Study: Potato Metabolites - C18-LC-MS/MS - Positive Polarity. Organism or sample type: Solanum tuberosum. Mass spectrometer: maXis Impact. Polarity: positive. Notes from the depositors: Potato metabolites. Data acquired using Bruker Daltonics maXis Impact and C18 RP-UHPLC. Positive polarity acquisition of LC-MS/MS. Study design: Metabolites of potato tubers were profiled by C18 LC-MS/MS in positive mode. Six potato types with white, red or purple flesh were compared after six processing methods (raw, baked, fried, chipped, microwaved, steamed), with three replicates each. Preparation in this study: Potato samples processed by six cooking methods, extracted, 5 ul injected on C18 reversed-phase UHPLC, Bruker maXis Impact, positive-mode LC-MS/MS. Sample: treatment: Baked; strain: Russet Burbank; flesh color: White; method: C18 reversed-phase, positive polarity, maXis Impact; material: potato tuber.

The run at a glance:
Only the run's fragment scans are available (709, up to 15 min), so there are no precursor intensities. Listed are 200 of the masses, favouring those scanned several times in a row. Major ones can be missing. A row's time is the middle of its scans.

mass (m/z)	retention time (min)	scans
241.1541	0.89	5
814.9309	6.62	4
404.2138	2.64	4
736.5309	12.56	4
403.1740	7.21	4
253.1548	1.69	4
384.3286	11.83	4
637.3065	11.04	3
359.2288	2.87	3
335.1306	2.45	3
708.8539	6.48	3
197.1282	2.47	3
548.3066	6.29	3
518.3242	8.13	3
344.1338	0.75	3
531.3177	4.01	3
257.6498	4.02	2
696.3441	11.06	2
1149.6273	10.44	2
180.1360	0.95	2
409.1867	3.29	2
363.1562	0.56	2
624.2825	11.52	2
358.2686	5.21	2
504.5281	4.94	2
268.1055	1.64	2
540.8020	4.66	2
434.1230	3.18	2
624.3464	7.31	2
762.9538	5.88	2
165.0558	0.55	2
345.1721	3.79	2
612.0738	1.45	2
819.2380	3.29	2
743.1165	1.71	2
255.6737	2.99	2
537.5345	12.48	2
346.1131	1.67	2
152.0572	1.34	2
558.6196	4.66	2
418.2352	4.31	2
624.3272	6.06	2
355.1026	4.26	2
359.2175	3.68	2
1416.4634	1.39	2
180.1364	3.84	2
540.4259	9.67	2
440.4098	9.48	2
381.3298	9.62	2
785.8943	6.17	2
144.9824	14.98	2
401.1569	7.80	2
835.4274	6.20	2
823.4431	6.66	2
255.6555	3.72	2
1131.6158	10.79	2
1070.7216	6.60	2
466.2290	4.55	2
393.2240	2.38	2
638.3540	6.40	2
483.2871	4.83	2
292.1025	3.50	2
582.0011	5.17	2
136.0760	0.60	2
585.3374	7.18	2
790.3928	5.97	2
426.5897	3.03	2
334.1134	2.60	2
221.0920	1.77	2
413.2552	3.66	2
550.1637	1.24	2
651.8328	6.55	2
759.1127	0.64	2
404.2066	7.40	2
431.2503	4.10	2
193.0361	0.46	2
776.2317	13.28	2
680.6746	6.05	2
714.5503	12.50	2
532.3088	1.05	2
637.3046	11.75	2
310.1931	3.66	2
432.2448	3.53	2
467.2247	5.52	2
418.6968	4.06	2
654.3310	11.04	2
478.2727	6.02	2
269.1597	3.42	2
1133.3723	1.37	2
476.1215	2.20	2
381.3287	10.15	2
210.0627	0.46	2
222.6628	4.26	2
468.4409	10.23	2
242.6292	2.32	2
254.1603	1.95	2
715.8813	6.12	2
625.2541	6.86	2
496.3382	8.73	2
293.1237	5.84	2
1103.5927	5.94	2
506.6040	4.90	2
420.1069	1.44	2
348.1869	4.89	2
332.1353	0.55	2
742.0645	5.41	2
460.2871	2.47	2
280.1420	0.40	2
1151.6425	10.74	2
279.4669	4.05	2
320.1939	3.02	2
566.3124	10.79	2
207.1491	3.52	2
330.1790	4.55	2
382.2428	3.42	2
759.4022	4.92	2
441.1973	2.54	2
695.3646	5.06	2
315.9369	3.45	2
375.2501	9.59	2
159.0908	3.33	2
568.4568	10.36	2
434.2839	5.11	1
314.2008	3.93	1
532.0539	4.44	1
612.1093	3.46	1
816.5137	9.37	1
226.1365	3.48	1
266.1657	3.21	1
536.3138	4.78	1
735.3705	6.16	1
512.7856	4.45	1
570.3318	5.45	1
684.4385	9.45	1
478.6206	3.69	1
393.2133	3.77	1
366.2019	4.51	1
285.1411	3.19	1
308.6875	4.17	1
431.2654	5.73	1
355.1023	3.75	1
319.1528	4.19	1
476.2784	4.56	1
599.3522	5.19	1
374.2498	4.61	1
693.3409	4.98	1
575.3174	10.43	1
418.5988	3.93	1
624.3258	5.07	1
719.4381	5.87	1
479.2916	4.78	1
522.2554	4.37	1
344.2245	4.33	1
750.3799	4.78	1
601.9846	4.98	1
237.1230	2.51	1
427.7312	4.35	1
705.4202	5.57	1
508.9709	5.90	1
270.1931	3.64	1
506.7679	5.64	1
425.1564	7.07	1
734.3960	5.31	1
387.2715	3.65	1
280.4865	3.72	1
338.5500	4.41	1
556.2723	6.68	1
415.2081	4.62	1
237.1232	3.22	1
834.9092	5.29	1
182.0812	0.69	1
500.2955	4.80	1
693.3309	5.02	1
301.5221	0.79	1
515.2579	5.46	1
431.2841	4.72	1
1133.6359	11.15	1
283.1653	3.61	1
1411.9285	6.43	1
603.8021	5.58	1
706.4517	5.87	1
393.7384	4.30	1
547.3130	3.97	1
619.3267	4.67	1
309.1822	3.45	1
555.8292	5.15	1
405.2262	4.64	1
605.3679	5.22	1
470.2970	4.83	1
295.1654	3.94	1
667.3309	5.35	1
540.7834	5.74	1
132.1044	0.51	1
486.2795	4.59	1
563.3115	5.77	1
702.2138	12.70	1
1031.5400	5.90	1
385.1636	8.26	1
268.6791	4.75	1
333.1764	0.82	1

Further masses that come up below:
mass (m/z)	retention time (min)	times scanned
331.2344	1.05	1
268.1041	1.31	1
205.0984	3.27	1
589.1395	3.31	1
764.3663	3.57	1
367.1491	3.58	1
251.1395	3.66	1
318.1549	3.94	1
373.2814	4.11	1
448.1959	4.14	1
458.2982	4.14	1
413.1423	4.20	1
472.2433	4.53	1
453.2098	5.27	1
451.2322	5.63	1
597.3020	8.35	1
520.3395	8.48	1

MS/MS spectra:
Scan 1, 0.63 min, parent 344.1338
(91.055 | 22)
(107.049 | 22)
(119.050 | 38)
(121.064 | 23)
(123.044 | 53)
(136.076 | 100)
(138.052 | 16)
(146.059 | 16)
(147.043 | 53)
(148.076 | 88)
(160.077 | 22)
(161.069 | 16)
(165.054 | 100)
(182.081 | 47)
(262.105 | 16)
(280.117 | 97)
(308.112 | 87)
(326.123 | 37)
Likely N-Fructosyl tyrosine, O=C(O)C(Cc1ccc(O)cc1)NCC1(O)OC(CO)C(O)C1O or a close isomer (C15H21NO8, [M+H]+). Likely class: Carboxylic acids and derivatives.
Candidates for C15H21NO8 [M+H]+, with the chance of each: N-(1-deoxy-fructopyranos-1-yl)-tyrosine betaine, O=C(O)C(Cc1ccc(O)cc1)NCC1(O)OCC(O)C(O)C1O, p=0.16 | N-Fructosyl tyrosine, O=C(O)C(Cc1ccc(O)cc1)NCC1(O)OC(CO)C(O)C1O, p=0.16 | O=C(O)C(Cc1ccc(O)cc1)NCC(=O)C(O)C(O)C(O)CO, p=0.04 | none of these, p=0.64
Annotated peaks: 326.123: C15H20NO7+ (loss of H2O) | 308.112: C15H18NO6+ (loss of 2 H2O) | 280.117: C14H18NO5+ (loss of CH2O2 + H2O) | 182.081: C9H12NO3+ | 165.054: C9H9O3+ | 148.076: C9H10NO+ | 147.043: C9H7O2+ | 146.059: C9H8NO+ | 136.076: C8H10NO+ | 123.044: C7H7O2+ | 121.064: C8H9O+ | 119.050: C8H7O+ | 107.049: C7H7O+ | 91.055: C7H7+

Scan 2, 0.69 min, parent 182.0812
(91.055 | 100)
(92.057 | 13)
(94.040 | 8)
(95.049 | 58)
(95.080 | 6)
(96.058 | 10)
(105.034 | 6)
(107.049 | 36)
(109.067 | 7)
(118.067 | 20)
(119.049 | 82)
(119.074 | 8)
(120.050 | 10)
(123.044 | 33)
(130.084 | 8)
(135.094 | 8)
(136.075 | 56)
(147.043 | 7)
C9H11NO3, [M+H]+: Tyrosine or an isomer (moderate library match). NC(Cc1ccc(O)cc1)C(=O)O The isomer 3-Hydroxyphenylalanine (NC(Cc1cccc(O)c1)C(=O)O) fits about as well.
Annotated peaks: 136.075: C8H10NO+ (loss of CH2O2) | 123.044: C7H7O2+ (loss of C2H5NO) | 119.049: C8H7O+ (loss of CH5NO2) | 107.049: C7H7O+ (loss of C2H5NO2) | 95.049: C6H7O+ (loss of C3H5NO2) | 91.055: C7H7+ (loss of C2H5NO3)

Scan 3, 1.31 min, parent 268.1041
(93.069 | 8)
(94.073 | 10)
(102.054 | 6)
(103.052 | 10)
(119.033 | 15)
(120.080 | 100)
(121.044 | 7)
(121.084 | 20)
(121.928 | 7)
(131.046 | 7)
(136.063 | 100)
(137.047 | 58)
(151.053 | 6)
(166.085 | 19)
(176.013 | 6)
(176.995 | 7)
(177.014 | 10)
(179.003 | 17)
Tentatively Adenosine, Nc1ncnc2c1ncn2C1OC(CO)C(O)C1O or a related isomer (C10H13N5O4, [M+H]+). Likely class: Purine nucleosides.
Candidates for C10H13N5O4 [M+H]+, with the chance of each: Adenosine, Nc1ncnc2c1ncn2C1OC(CO)C(O)C1O, p=0.26 | none of these, p=0.74
Annotated peaks: 166.085: C7H10N4O+• | 137.047: C7H7NO2+• | 136.063: C5H6N5+ | 131.046: C4H7N2O3+ | 102.054: C4H8NO2+ | 93.069: C7H9+

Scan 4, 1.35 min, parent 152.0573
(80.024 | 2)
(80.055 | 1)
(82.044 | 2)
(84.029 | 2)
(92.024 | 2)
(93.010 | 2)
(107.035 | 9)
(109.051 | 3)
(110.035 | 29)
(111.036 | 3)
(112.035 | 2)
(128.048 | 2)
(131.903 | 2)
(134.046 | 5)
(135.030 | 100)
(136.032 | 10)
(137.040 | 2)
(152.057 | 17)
guanine, C5H5N5O, [M+H]+, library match (level 2). SMILES c1nc2[nH]c(N)nc(=O)c2[nH]1 Could also be Isoguanine (Nc1nc(=O)[nH]c2nc[nH]c12).
Annotated peaks: 152.057: C5H6N5O+ (precursor) | 135.030: C5H3N4O+ (loss of NH3) | 134.046: C5H4N5+ (loss of H2O) | 110.035: C4H4N3O+ (loss of CH2N2) | 109.051: C4H5N4+ (loss of HNCO)

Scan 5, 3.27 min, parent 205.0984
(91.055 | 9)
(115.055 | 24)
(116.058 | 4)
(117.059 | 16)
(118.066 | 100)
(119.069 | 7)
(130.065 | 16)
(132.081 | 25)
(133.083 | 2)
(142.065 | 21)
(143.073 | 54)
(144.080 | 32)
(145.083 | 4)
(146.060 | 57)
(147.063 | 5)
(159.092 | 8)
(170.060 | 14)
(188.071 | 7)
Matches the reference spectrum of Tryptophan. Formula C11H12N2O2, ion [M+H]+, structure NC(Cc1c[nH]c2ccccc12)C(=O)O. (Organoheterocyclic compounds / Indoles and derivatives).
Annotated peaks: 188.071: C11H10NO2+ (loss of NH3) | 170.060: C11H8NO+ (loss of H2O + NH3) | 159.092: C10H11N2+ tryptophan immonium | 146.060: C9H8NO+ (loss of C2H5NO) | 144.080: C10H10N+ (loss of CH3NO2) | 143.073: C10H9N+• | 142.065: C10H8N+ (loss of CH5NO2) | 132.081: C9H10N+ from *Cc1c[nH]c2ccccc12 | 130.065: C9H8N+ indolylmethyl (quinolinium) | 118.066: C8H8N+ from *c1c[nH]c2ccccc12 | 115.055: C9H7+ (loss of C2H6N2O2) | 91.055: C7H7+

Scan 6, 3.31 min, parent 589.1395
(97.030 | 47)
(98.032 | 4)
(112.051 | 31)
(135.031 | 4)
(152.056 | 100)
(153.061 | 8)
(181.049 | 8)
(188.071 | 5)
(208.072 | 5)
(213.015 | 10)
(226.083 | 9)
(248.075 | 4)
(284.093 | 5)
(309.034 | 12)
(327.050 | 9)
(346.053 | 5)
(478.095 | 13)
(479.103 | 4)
Tentatively Nc1ccn(C2OC(COP(=O)(O)OC3C(CO)OC(n4cnc5c(=O)[nH]c(N)nc54)C3O)C(O)C2O)c(=O)n1 or a related isomer (C19H25N8O12P, [M+H]+).
Candidates for C19H25N8O12P [M+H]+, with the chance of each: Nc1ccn(C2OC(COP(=O)(O)OC3C(CO)OC(n4cnc5c(=O)[nH]c(N)nc54)C3O)C(O)C2O)c(=O)n1, p=0.14 | N=c1ccn(C2OC(CO)C(O)C2OP(=O)(O)OCC2OC(n3cnc4c(O)nc(=N)[nH]c43)C(O)C2O)c(O)n1, p=0.12 | Nc1ccn(C2OC(CO)C(OP(=O)(O)OCC3OC(n4cnc5c(=O)[nH]c(N)nc54)C(O)C3O)C2O)c(=O)n1, p=0.06 | none of these, p=0.68
Annotated peaks: 188.071: C11H10NO2+ | 152.056: C5H6N5O+ | 135.031: C5H3N4O+ | 112.051: C4H6N3O+

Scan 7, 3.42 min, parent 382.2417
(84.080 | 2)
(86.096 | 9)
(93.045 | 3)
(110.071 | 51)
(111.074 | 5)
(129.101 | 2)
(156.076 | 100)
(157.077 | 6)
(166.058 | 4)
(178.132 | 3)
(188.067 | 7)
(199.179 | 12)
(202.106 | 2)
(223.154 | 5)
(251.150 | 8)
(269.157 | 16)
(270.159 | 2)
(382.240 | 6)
Tentatively CCC(C)C(NC(=O)C(N)CC(C)C)C(=O)NC(Cc1cnc[nH]1)C(=O)O or a related isomer (C18H31N5O4, [M+H]+). Likely class: Polypeptides.
Annotated peaks: 251.150: C12H19N4O2+ | 199.179: C11H23N2O+ | 188.067: C6H10N3O4+ | 156.076: C6H10N3O2+ | 110.071: C5H8N3+ | 86.096: C5H12N+

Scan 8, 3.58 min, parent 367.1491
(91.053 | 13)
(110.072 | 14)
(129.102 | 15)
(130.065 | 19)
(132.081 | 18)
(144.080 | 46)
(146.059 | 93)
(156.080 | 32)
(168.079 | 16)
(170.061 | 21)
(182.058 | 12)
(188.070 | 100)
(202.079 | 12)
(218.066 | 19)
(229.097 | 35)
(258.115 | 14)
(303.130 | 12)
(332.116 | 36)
Tentatively 1-beta-D-Glucopyranosyl-L-tryptophan, NC(Cc1cn(C2OC(CO)C(O)C(O)C2O)c2ccccc12)C(=O)O (C17H22N2O7, [M+H]+). Likely class: Nucleoside and nucleotide analogues.
Candidates for C17H22N2O7 [M+H]+, with the chance of each: 1-beta-D-Glucopyranosyl-L-tryptophan, NC(Cc1cn(C2OC(CO)C(O)C(O)C2O)c2ccccc12)C(=O)O, p=0.68 | Tryptophan 2-C-mannoside, NC(Cc1c(C2OC(CO)C(O)C(O)C2O)[nH]c2ccccc12)C(=O)O, p=0.09 | none of these, p=0.23
Annotated peaks: 303.130: C13H21NO7+• | 229.097: C13H13N2O2+ | 218.066: C8H12NO6+ | 188.070: C11H10NO2+ | 182.058: C9H10O4+• | 170.061: C11H8NO+ | 168.079: C9H12O3+• | 156.080: C11H10N+ | 146.059: C9H8NO+ | 144.080: C10H10N+ | 132.081: C9H10N+ | 130.065: C9H8N+

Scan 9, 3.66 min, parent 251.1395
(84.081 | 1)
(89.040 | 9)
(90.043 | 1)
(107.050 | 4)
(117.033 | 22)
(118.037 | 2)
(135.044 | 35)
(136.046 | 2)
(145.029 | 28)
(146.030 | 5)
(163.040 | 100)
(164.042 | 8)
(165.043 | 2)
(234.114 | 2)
[M+H]+ of C13H18N2O3, probably Caffeoyl putrescin, NCCCCNC(=O)C=Cc1ccc(O)c(O)c1. Likely class: Cinnamic acids and derivatives.
Candidates for C13H18N2O3 [M+H]+, with the chance of each: Caffeoyl putrescin, NCCCCNC(=O)C=Cc1ccc(O)c(O)c1, p=0.88 | none of these, p=0.12
Annotated peaks: 163.040: C9H7O3+ caffeoyl acylium | 135.044: C8H7O2+ from *C=Cc1ccc(O)c(O)c1 | 117.033: C8H5O+ | 107.050: C7H7O+

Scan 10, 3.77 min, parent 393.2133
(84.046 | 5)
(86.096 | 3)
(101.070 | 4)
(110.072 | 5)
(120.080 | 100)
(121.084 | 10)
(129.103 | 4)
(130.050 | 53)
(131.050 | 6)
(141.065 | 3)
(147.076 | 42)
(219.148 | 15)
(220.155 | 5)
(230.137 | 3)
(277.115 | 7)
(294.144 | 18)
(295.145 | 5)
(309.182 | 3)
Tentatively Val-Phe-Gln, CC(C)C(N)C(=O)NC(Cc1ccccc1)C(=O)NC(CCC(N)=O)C(=O)O or a related isomer (C19H28N4O5, [M+H]+). Likely class: Polypeptides.
Annotated peaks: 294.144: C14H20N3O4+ (loss of C5H9NO) | 220.155: C10H22NO4+ | 219.148: C13H19N2O+ | 147.076: C5H11N2O3+ | 131.050: C9H7O+ | 130.050: C5H8NO3+

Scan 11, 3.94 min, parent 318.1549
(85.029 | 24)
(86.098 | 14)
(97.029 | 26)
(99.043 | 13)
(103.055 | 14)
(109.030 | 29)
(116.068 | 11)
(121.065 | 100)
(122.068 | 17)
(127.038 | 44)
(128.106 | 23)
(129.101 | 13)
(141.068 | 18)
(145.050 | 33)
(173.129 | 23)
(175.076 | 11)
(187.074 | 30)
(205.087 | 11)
Likely Salidroside, OCC1OC(OCCc2ccc(O)cc2)C(O)C(O)C1O or a close isomer (C14H20O7, [M+NH4]+).
Candidates for C14H20O7 [M+NH4]+, with the chance of each: Salidroside, OCC1OC(OCCc2ccc(O)cc2)C(O)C(O)C1O, p=0.14 | OCCc1ccc(OC2OC(CO)C(O)C(O)C2O)cc1, p=0.04 | OCC1OC(OCCc2cccc(O)c2)C(O)C(O)C1O, p=0.04 | none of these, p=0.78
Annotated peaks: 205.087: C12H13O3+ | 187.074: C12H11O2+ | 175.076: C11H11O2+ | 145.050: C6H9O4+ | 127.038: C6H7O3+ | 121.065: C8H9O+ | 103.055: C8H7+ | 97.029: C5H5O2+ | 85.029: C4H5O2+

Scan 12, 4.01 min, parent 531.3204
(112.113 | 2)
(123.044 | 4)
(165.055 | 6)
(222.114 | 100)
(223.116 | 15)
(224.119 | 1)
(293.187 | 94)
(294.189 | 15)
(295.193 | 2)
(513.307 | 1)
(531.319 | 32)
[M+H]+ of C28H42N4O6, probably Kukoamine A, O=C(CCc1ccc(O)c(O)c1)NCCCNCCCCNCCCNC(=O)CCc1ccc(O)c(O)c1. Likely class: Phenols.
Candidates for C28H42N4O6 [M+H]+, with the chance of each: Kukoamine A, O=C(CCc1ccc(O)c(O)c1)NCCCNCCCCNCCCNC(=O)CCc1ccc(O)c(O)c1, p=0.80 | Kukoamine B, NCCCN(CCCCNCCCNC(=O)CCc1ccc(O)c(O)c1)C(=O)CCc1ccc(O)c(O)c1, p=0.14 | none of these, p=0.06
Annotated peaks: 531.319: C28H43N4O6+ (precursor) | 293.187: C16H25N2O3+ from *CCCCNCCCNC(=O)CCc1ccc(O)c(O)c1 | 222.114: C15H14N2+• | 165.055: C9H9O3+ from *C(=O)CCc1ccc(O)c(O)c1 | 123.044: C7H7O2+ from *Cc1ccc(O)c(O)c1

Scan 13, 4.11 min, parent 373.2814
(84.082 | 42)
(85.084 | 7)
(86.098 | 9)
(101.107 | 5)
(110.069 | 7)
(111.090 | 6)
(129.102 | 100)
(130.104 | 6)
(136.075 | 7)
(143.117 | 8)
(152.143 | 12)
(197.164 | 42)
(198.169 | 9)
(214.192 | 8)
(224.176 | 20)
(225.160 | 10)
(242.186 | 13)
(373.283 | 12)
Tentatively Leu-Lys-Leu, CC(C)CC(N)C(=O)NC(CCCCN)C(=O)NC(CC(C)C)C(=O)O or a related isomer (C18H36N4O4, [M+H]+).
Annotated peaks: 373.283: C18H37N4O4+ (precursor) | 242.186: C12H24N3O2+ | 225.160: C12H21N2O2+ | 224.176: C12H22N3O+ | 214.192: C11H24N3O+ | 197.164: C11H21N2O+ | 152.143: C10H18N+ | 143.117: C7H15N2O+ | 136.075: C8H10NO+ | 101.107: C5H13N2+ | 84.082: C5H10N+

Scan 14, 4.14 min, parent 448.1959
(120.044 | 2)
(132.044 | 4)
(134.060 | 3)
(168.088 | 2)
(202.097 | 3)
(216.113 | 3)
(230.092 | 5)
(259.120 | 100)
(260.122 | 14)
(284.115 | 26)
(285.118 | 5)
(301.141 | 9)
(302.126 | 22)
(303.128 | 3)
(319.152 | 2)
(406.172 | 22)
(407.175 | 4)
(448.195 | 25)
Tentatively NC1=NC2NCC(CNc3ccc(C(=O)NC(CCC(=O)O)C(=O)O)cc3)NC2C(=O)N1 (C19H25N7O6, [M+H]+). Likely class: Carboxylic acids and derivatives.
Candidates for C19H25N7O6 [M+H]+, with the chance of each: NC1=NC2NCC(CNc3ccc(C(=O)NC(CCC(=O)O)C(=O)O)cc3)NC2C(=O)N1, p=0.59 | none of these, p=0.41
Annotated peaks: 448.195: C19H26N7O6+ (precursor) | 406.172: C18H24N5O6+ (loss of CH2N2) | 284.115: C14H14N5O2+ | 230.092: C12H12N3O2+

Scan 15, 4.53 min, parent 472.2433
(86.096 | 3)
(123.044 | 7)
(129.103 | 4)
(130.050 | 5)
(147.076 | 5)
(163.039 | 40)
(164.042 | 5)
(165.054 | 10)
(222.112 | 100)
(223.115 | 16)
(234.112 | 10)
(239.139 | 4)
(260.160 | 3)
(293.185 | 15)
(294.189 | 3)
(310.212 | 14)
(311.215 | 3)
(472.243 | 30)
Tentatively O=C(C=Cc1ccc(O)c(O)c1)NCCCCNCCCNC(=O)CCc1ccc(O)c(O)c1 (C25H33N3O6, [M+H]+). Likely class: Phenols.
Candidates for C25H33N3O6 [M+H]+, with the chance of each: O=C(C=Cc1ccc(O)c(O)c1)NCCCCNCCCNC(=O)CCc1ccc(O)c(O)c1, p=0.60 | none of these, p=0.40
Annotated peaks: 472.243: C25H34N3O6+ (precursor) | 310.212: C16H28N3O3+ | 293.185: C16H25N2O3+ | 234.112: C13H16NO3+ | 222.112: C12H16NO3+ | 165.054: C9H9O3+ | 163.039: C9H7O3+ | 147.076: C5H11N2O3+ | 130.050: C5H8NO3+ | 123.044: C7H7O2+

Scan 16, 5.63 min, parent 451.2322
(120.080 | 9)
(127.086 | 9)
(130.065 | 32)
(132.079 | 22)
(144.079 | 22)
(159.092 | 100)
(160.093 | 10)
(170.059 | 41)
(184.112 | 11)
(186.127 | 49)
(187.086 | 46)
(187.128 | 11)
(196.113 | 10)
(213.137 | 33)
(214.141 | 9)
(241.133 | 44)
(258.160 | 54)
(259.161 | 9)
Tentatively CC(C)C(NC(=O)C(N)Cc1c[nH]c2ccccc12)C(=O)NC(Cc1ccccc1)C(=O)O or a related isomer (C25H30N4O4, [M+H]+).
Annotated peaks: 258.160: C15H20N3O+ | 241.133: C15H17N2O+ | 213.137: C14H17N2+ | 196.113: C14H14N+ | 187.086: C11H11N2O+ | 186.127: C13H16N+ | 184.112: C13H14N+ | 170.059: C11H8NO+ | 159.092: C10H11N2+ | 130.065: C9H8N+ | 127.086: C6H11N2O+

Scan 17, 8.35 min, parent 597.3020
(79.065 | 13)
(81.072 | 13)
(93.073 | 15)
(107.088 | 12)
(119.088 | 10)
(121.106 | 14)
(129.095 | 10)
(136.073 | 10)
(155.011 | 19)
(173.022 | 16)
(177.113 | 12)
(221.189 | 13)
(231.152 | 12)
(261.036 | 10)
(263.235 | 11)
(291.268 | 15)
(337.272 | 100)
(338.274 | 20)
A weak lead: LPI 18:2, C27H49O12P, [M+H]+.
Annotated peaks: 337.272: C21H37O3+ | 291.268: C20H35O+ | 261.036: C6H14O9P+ | 221.189: C15H25O+ | 173.022: C3H10O6P+ | 155.011: C3H8O5P+

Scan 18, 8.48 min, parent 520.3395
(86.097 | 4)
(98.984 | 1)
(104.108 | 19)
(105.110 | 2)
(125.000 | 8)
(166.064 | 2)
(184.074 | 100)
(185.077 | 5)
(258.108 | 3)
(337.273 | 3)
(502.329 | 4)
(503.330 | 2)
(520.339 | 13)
lysophosphatidylcholine; LPC 18:2; C26H50NO7P; [M+H]+. The chain is known only by its carbons and double bonds.
Annotated peaks: 520.339: C26H51NO7P+ (precursor) | 184.074: C5H15NO4P+ | 125.000: C2H6O4P+ | 104.108: C5H14NO+

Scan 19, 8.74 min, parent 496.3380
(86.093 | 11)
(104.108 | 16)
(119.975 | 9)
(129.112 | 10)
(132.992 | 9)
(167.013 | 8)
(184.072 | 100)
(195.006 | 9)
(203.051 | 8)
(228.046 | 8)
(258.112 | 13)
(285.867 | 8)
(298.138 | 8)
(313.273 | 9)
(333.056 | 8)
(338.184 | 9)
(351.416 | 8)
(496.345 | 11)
LPC 16:0, C24H50NO7P, [M+H]+; lysophosphatidylcholine by its class-specific fragments.
Annotated peaks: 496.345: C24H51NO7P+ (precursor) | 313.273: C19H37O3+ | 195.006: C5H8O6P+ | 184.072: C5H15NO4P+ | 104.108: C5H14NO+

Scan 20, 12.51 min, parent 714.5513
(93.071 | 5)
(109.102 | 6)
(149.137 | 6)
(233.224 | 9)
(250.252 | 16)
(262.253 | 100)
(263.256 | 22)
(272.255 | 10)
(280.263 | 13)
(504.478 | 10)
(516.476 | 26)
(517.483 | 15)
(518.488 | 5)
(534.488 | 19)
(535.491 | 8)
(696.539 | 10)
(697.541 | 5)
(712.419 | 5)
A weak lead: HexCer 34:2;O3, C40H75NO9, [M+H]+.
Annotated peaks: 696.539: C40H74NO8+ (loss of H2O) | 534.488: C34H64NO3+ | 517.483: C31H65O5+ | 516.476: C34H62NO2+ | 504.478: C33H62NO2+ | 280.263: C18H34NO+ | 262.253: C18H32N+ | 250.252: C17H32N+ | 109.102: C8H13+

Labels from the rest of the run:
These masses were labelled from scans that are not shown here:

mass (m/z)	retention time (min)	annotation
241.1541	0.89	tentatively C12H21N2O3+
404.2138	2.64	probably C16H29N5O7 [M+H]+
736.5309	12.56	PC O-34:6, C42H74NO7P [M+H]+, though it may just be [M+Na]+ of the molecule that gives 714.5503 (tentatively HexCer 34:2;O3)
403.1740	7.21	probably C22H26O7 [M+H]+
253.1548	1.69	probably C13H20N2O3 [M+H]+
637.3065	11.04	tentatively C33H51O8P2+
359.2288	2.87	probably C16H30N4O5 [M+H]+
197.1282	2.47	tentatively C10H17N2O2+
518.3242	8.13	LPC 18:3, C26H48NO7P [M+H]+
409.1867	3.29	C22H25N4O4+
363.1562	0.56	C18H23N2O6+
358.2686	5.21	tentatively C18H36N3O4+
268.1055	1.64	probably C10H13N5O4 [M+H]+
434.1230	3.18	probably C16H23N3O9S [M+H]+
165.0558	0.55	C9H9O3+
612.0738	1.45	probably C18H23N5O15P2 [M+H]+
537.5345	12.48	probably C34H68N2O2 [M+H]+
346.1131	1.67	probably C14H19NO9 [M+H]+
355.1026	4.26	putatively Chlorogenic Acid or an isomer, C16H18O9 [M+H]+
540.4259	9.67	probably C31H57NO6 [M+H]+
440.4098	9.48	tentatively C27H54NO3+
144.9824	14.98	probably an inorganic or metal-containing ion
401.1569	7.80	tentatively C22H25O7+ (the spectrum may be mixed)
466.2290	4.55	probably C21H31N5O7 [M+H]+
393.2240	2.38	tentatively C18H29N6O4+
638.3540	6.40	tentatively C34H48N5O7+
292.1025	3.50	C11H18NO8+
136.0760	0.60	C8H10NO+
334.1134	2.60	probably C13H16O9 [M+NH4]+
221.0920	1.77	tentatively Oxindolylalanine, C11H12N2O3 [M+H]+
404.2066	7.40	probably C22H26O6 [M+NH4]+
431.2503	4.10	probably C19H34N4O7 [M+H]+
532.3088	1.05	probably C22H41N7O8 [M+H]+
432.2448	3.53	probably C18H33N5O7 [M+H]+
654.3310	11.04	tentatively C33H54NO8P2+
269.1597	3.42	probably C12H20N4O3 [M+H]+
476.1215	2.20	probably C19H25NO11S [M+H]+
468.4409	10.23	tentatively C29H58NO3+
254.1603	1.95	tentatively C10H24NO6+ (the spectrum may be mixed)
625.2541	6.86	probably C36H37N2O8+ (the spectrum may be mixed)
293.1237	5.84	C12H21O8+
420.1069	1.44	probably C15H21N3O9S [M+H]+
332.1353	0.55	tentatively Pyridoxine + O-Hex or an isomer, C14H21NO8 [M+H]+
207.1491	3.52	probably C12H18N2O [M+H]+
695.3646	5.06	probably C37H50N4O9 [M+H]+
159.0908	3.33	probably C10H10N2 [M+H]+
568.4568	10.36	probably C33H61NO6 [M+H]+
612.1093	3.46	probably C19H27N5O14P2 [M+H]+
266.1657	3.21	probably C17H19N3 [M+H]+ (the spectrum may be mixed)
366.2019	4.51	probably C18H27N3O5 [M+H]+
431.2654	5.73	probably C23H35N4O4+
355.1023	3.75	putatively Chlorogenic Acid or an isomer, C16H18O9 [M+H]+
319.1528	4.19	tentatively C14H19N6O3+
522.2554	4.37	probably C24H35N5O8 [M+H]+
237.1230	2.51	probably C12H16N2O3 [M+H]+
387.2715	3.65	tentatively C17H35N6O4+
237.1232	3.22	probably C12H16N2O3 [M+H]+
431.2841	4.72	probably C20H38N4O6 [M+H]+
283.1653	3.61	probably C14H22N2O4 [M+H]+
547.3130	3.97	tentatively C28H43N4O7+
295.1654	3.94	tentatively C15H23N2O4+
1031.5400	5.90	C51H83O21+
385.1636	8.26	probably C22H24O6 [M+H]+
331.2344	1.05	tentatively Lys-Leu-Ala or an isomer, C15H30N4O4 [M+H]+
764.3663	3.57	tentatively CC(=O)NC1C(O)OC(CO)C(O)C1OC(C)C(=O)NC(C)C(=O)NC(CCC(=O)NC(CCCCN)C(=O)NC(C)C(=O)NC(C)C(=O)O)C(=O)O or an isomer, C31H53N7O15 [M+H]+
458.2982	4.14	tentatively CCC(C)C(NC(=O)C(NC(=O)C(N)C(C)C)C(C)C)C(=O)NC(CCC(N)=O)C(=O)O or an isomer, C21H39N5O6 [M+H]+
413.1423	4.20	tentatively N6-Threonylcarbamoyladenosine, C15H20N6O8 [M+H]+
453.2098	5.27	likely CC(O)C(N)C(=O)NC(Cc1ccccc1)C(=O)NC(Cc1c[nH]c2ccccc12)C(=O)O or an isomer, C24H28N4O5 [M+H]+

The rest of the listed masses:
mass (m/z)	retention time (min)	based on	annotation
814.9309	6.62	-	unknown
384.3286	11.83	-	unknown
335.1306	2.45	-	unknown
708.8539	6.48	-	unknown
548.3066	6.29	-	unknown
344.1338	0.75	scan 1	likely N-Fructosyl tyrosine or an isomer, C15H21NO8 [M+H]+
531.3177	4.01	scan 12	likely Kukoamine A, C28H42N4O6 [M+H]+
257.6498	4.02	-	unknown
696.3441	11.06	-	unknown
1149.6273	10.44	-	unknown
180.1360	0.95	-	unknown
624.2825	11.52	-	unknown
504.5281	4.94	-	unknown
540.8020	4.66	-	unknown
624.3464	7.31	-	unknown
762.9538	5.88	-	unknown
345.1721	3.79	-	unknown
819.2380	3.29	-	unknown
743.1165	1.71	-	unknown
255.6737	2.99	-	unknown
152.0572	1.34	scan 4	putatively guanine or an isomer, C5H5N5O [M+H]+
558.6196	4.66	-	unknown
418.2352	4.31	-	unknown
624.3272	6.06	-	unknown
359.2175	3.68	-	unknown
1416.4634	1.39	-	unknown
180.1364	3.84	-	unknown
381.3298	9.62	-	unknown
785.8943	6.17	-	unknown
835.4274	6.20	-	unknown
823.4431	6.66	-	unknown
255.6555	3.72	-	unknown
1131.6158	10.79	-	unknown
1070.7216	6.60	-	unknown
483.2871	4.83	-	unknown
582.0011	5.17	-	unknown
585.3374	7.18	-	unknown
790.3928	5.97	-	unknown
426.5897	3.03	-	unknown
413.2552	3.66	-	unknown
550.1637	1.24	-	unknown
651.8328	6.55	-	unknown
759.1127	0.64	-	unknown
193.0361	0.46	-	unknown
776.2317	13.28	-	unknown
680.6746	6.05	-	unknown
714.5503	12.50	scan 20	tentatively HexCer 34:2;O3, C40H75NO9 [M+H]+
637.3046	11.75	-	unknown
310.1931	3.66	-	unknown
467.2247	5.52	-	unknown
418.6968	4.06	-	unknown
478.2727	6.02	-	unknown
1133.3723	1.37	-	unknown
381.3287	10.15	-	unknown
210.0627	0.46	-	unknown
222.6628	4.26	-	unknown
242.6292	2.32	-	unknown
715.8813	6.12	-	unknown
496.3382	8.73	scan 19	LPC 16:0, C24H50NO7P [M+H]+
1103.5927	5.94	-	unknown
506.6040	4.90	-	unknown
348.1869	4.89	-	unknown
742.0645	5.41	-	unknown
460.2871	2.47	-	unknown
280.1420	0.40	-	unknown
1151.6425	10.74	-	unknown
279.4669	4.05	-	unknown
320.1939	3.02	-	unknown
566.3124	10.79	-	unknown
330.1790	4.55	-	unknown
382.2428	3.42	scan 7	tentatively CCC(C)C(NC(=O)C(N)CC(C)C)C(=O)NC(Cc1cnc[nH]1)C(=O)O or an isomer, C18H31N5O4 [M+H]+
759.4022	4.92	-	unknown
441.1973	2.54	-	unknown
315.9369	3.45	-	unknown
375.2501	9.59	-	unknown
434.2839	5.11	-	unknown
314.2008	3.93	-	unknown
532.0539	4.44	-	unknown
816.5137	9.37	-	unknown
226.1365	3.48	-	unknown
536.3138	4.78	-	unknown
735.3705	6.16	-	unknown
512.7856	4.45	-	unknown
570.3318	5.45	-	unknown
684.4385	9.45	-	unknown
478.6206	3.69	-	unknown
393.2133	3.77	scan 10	tentatively Val-Phe-Gln or an isomer, C19H28N4O5 [M+H]+
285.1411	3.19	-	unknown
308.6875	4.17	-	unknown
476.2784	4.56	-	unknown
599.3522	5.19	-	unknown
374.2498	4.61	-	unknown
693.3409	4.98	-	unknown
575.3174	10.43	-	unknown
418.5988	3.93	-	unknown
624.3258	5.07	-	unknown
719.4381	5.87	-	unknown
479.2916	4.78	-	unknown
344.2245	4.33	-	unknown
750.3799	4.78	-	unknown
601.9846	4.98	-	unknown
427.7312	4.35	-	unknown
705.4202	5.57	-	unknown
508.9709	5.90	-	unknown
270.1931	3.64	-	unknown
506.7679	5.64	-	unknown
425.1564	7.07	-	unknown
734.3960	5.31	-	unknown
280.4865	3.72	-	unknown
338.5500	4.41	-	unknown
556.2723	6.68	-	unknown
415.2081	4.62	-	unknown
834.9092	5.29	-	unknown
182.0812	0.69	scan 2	tentatively Tyrosine or an isomer, C9H11NO3 [M+H]+
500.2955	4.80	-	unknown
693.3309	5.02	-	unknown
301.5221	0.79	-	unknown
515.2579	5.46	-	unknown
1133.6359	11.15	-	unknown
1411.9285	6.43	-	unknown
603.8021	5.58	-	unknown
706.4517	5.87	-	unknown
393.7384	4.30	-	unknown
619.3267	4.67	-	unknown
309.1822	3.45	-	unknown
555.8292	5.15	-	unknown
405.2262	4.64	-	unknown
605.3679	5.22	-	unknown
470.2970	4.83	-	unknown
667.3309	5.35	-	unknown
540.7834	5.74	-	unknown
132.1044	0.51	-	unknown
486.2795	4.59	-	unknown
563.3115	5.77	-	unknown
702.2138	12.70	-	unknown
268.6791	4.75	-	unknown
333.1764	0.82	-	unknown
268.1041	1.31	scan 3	tentatively Adenosine or an isomer, C10H13N5O4 [M+H]+
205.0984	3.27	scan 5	putatively Tryptophan, C11H12N2O2 [M+H]+
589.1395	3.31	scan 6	tentatively Nc1ccn(C2OC(COP(=O)(O)OC3C(CO)OC(n4cnc5c(=O)[nH]c(N)nc54)C3O)C(O)C2O)c(=O)n1 or an isomer, C19H25N8O12P [M+H]+
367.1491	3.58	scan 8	tentatively 1-beta-D-Glucopyranosyl-L-tryptophan, C17H22N2O7 [M+H]+
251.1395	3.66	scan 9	likely Caffeoyl putrescin, C13H18N2O3 [M+H]+
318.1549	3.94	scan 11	likely Salidroside or an isomer, C14H20O7 [M+NH4]+
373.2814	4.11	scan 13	tentatively Leu-Lys-Leu or an isomer, C18H36N4O4 [M+H]+
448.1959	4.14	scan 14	tentatively NC1=NC2NCC(CNc3ccc(C(=O)NC(CCC(=O)O)C(=O)O)cc3)NC2C(=O)N1, C19H25N7O6 [M+H]+
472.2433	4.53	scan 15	tentatively O=C(C=Cc1ccc(O)c(O)c1)NCCCCNCCCNC(=O)CCc1ccc(O)c(O)c1, C25H33N3O6 [M+H]+
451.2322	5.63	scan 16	tentatively CC(C)C(NC(=O)C(N)Cc1c[nH]c2ccccc12)C(=O)NC(Cc1ccccc1)C(=O)O or an isomer, C25H30N4O4 [M+H]+
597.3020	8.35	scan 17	tentatively LPI 18:2, C27H49O12P [M+H]+
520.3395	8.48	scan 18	LPC 18:2, C26H50NO7P [M+H]+

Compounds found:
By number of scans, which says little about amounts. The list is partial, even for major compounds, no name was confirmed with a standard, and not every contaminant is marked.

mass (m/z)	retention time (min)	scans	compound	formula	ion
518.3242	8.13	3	LPC 18:3	C26H48NO7P	[M+H]+
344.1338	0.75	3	likely N-Fructosyl tyrosine or an isomer	C15H21NO8	[M+H]+
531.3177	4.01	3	likely Kukoamine A	C28H42N4O6	[M+H]+
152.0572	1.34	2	putatively guanine or an isomer	C5H5N5O	[M+H]+
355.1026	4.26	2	putatively Chlorogenic Acid or an isomer	C16H18O9	[M+H]+
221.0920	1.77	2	tentatively Oxindolylalanine	C11H12N2O3	[M+H]+
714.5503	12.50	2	tentatively HexCer 34:2;O3	C40H75NO9	[M+H]+
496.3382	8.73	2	LPC 16:0	C24H50NO7P	[M+H]+
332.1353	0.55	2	tentatively Pyridoxine + O-Hex or an isomer	C14H21NO8	[M+H]+
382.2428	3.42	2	tentatively CCC(C)C(NC(=O)C(N)CC(C)C)C(=O)NC(Cc1cnc[nH]1)C(=O)O or an isomer	C18H31N5O4	[M+H]+
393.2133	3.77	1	tentatively Val-Phe-Gln or an isomer	C19H28N4O5	[M+H]+
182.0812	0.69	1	tentatively Tyrosine or an isomer	C9H11NO3	[M+H]+
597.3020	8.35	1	tentatively LPI 18:2	C27H49O12P	[M+H]+
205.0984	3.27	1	putatively Tryptophan	C11H12N2O2	[M+H]+
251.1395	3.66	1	likely Caffeoyl putrescin	C13H18N2O3	[M+H]+
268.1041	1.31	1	tentatively Adenosine or an isomer	C10H13N5O4	[M+H]+
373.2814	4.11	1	tentatively Leu-Lys-Leu or an isomer	C18H36N4O4	[M+H]+
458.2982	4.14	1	tentatively CCC(C)C(NC(=O)C(NC(=O)C(N)C(C)C)C(C)C)C(=O)NC(CCC(N)=O)C(=O)O or an isomer	C21H39N5O6	[M+H]+
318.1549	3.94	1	likely Salidroside or an isomer	C14H20O7	[M+NH4]+
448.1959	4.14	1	tentatively NC1=NC2NCC(CNc3ccc(C(=O)NC(CCC(=O)O)C(=O)O)cc3)NC2C(=O)N1	C19H25N7O6	[M+H]+
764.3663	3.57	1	tentatively CC(=O)NC1C(O)OC(CO)C(O)C1OC(C)C(=O)NC(C)C(=O)NC(CCC(=O)NC(CCCCN)C(=O)NC(C)C(=O)NC(C)C(=O)O)C(=O)O or an isomer	C31H53N7O15	[M+H]+
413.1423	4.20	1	tentatively N6-Threonylcarbamoyladenosine	C15H20N6O8	[M+H]+
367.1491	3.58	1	tentatively 1-beta-D-Glucopyranosyl-L-tryptophan	C17H22N2O7	[M+H]+
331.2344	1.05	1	tentatively Lys-Leu-Ala or an isomer	C15H30N4O4	[M+H]+
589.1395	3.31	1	tentatively Nc1ccn(C2OC(COP(=O)(O)OC3C(CO)OC(n4cnc5c(=O)[nH]c(N)nc54)C3O)C(O)C2O)c(=O)n1 or an isomer	C19H25N8O12P	[M+H]+
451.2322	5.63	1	tentatively CC(C)C(NC(=O)C(N)Cc1c[nH]c2ccccc12)C(=O)NC(Cc1ccccc1)C(=O)O or an isomer	C25H30N4O4	[M+H]+
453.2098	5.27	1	likely CC(O)C(N)C(=O)NC(Cc1ccccc1)C(=O)NC(Cc1c[nH]c2ccccc12)C(=O)O or an isomer	C24H28N4O5	[M+H]+
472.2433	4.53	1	tentatively O=C(C=Cc1ccc(O)c(O)c1)NCCCCNCCCNC(=O)CCc1ccc(O)c(O)c1	C25H33N3O6	[M+H]+
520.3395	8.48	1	LPC 18:2	C26H50NO7P	[M+H]+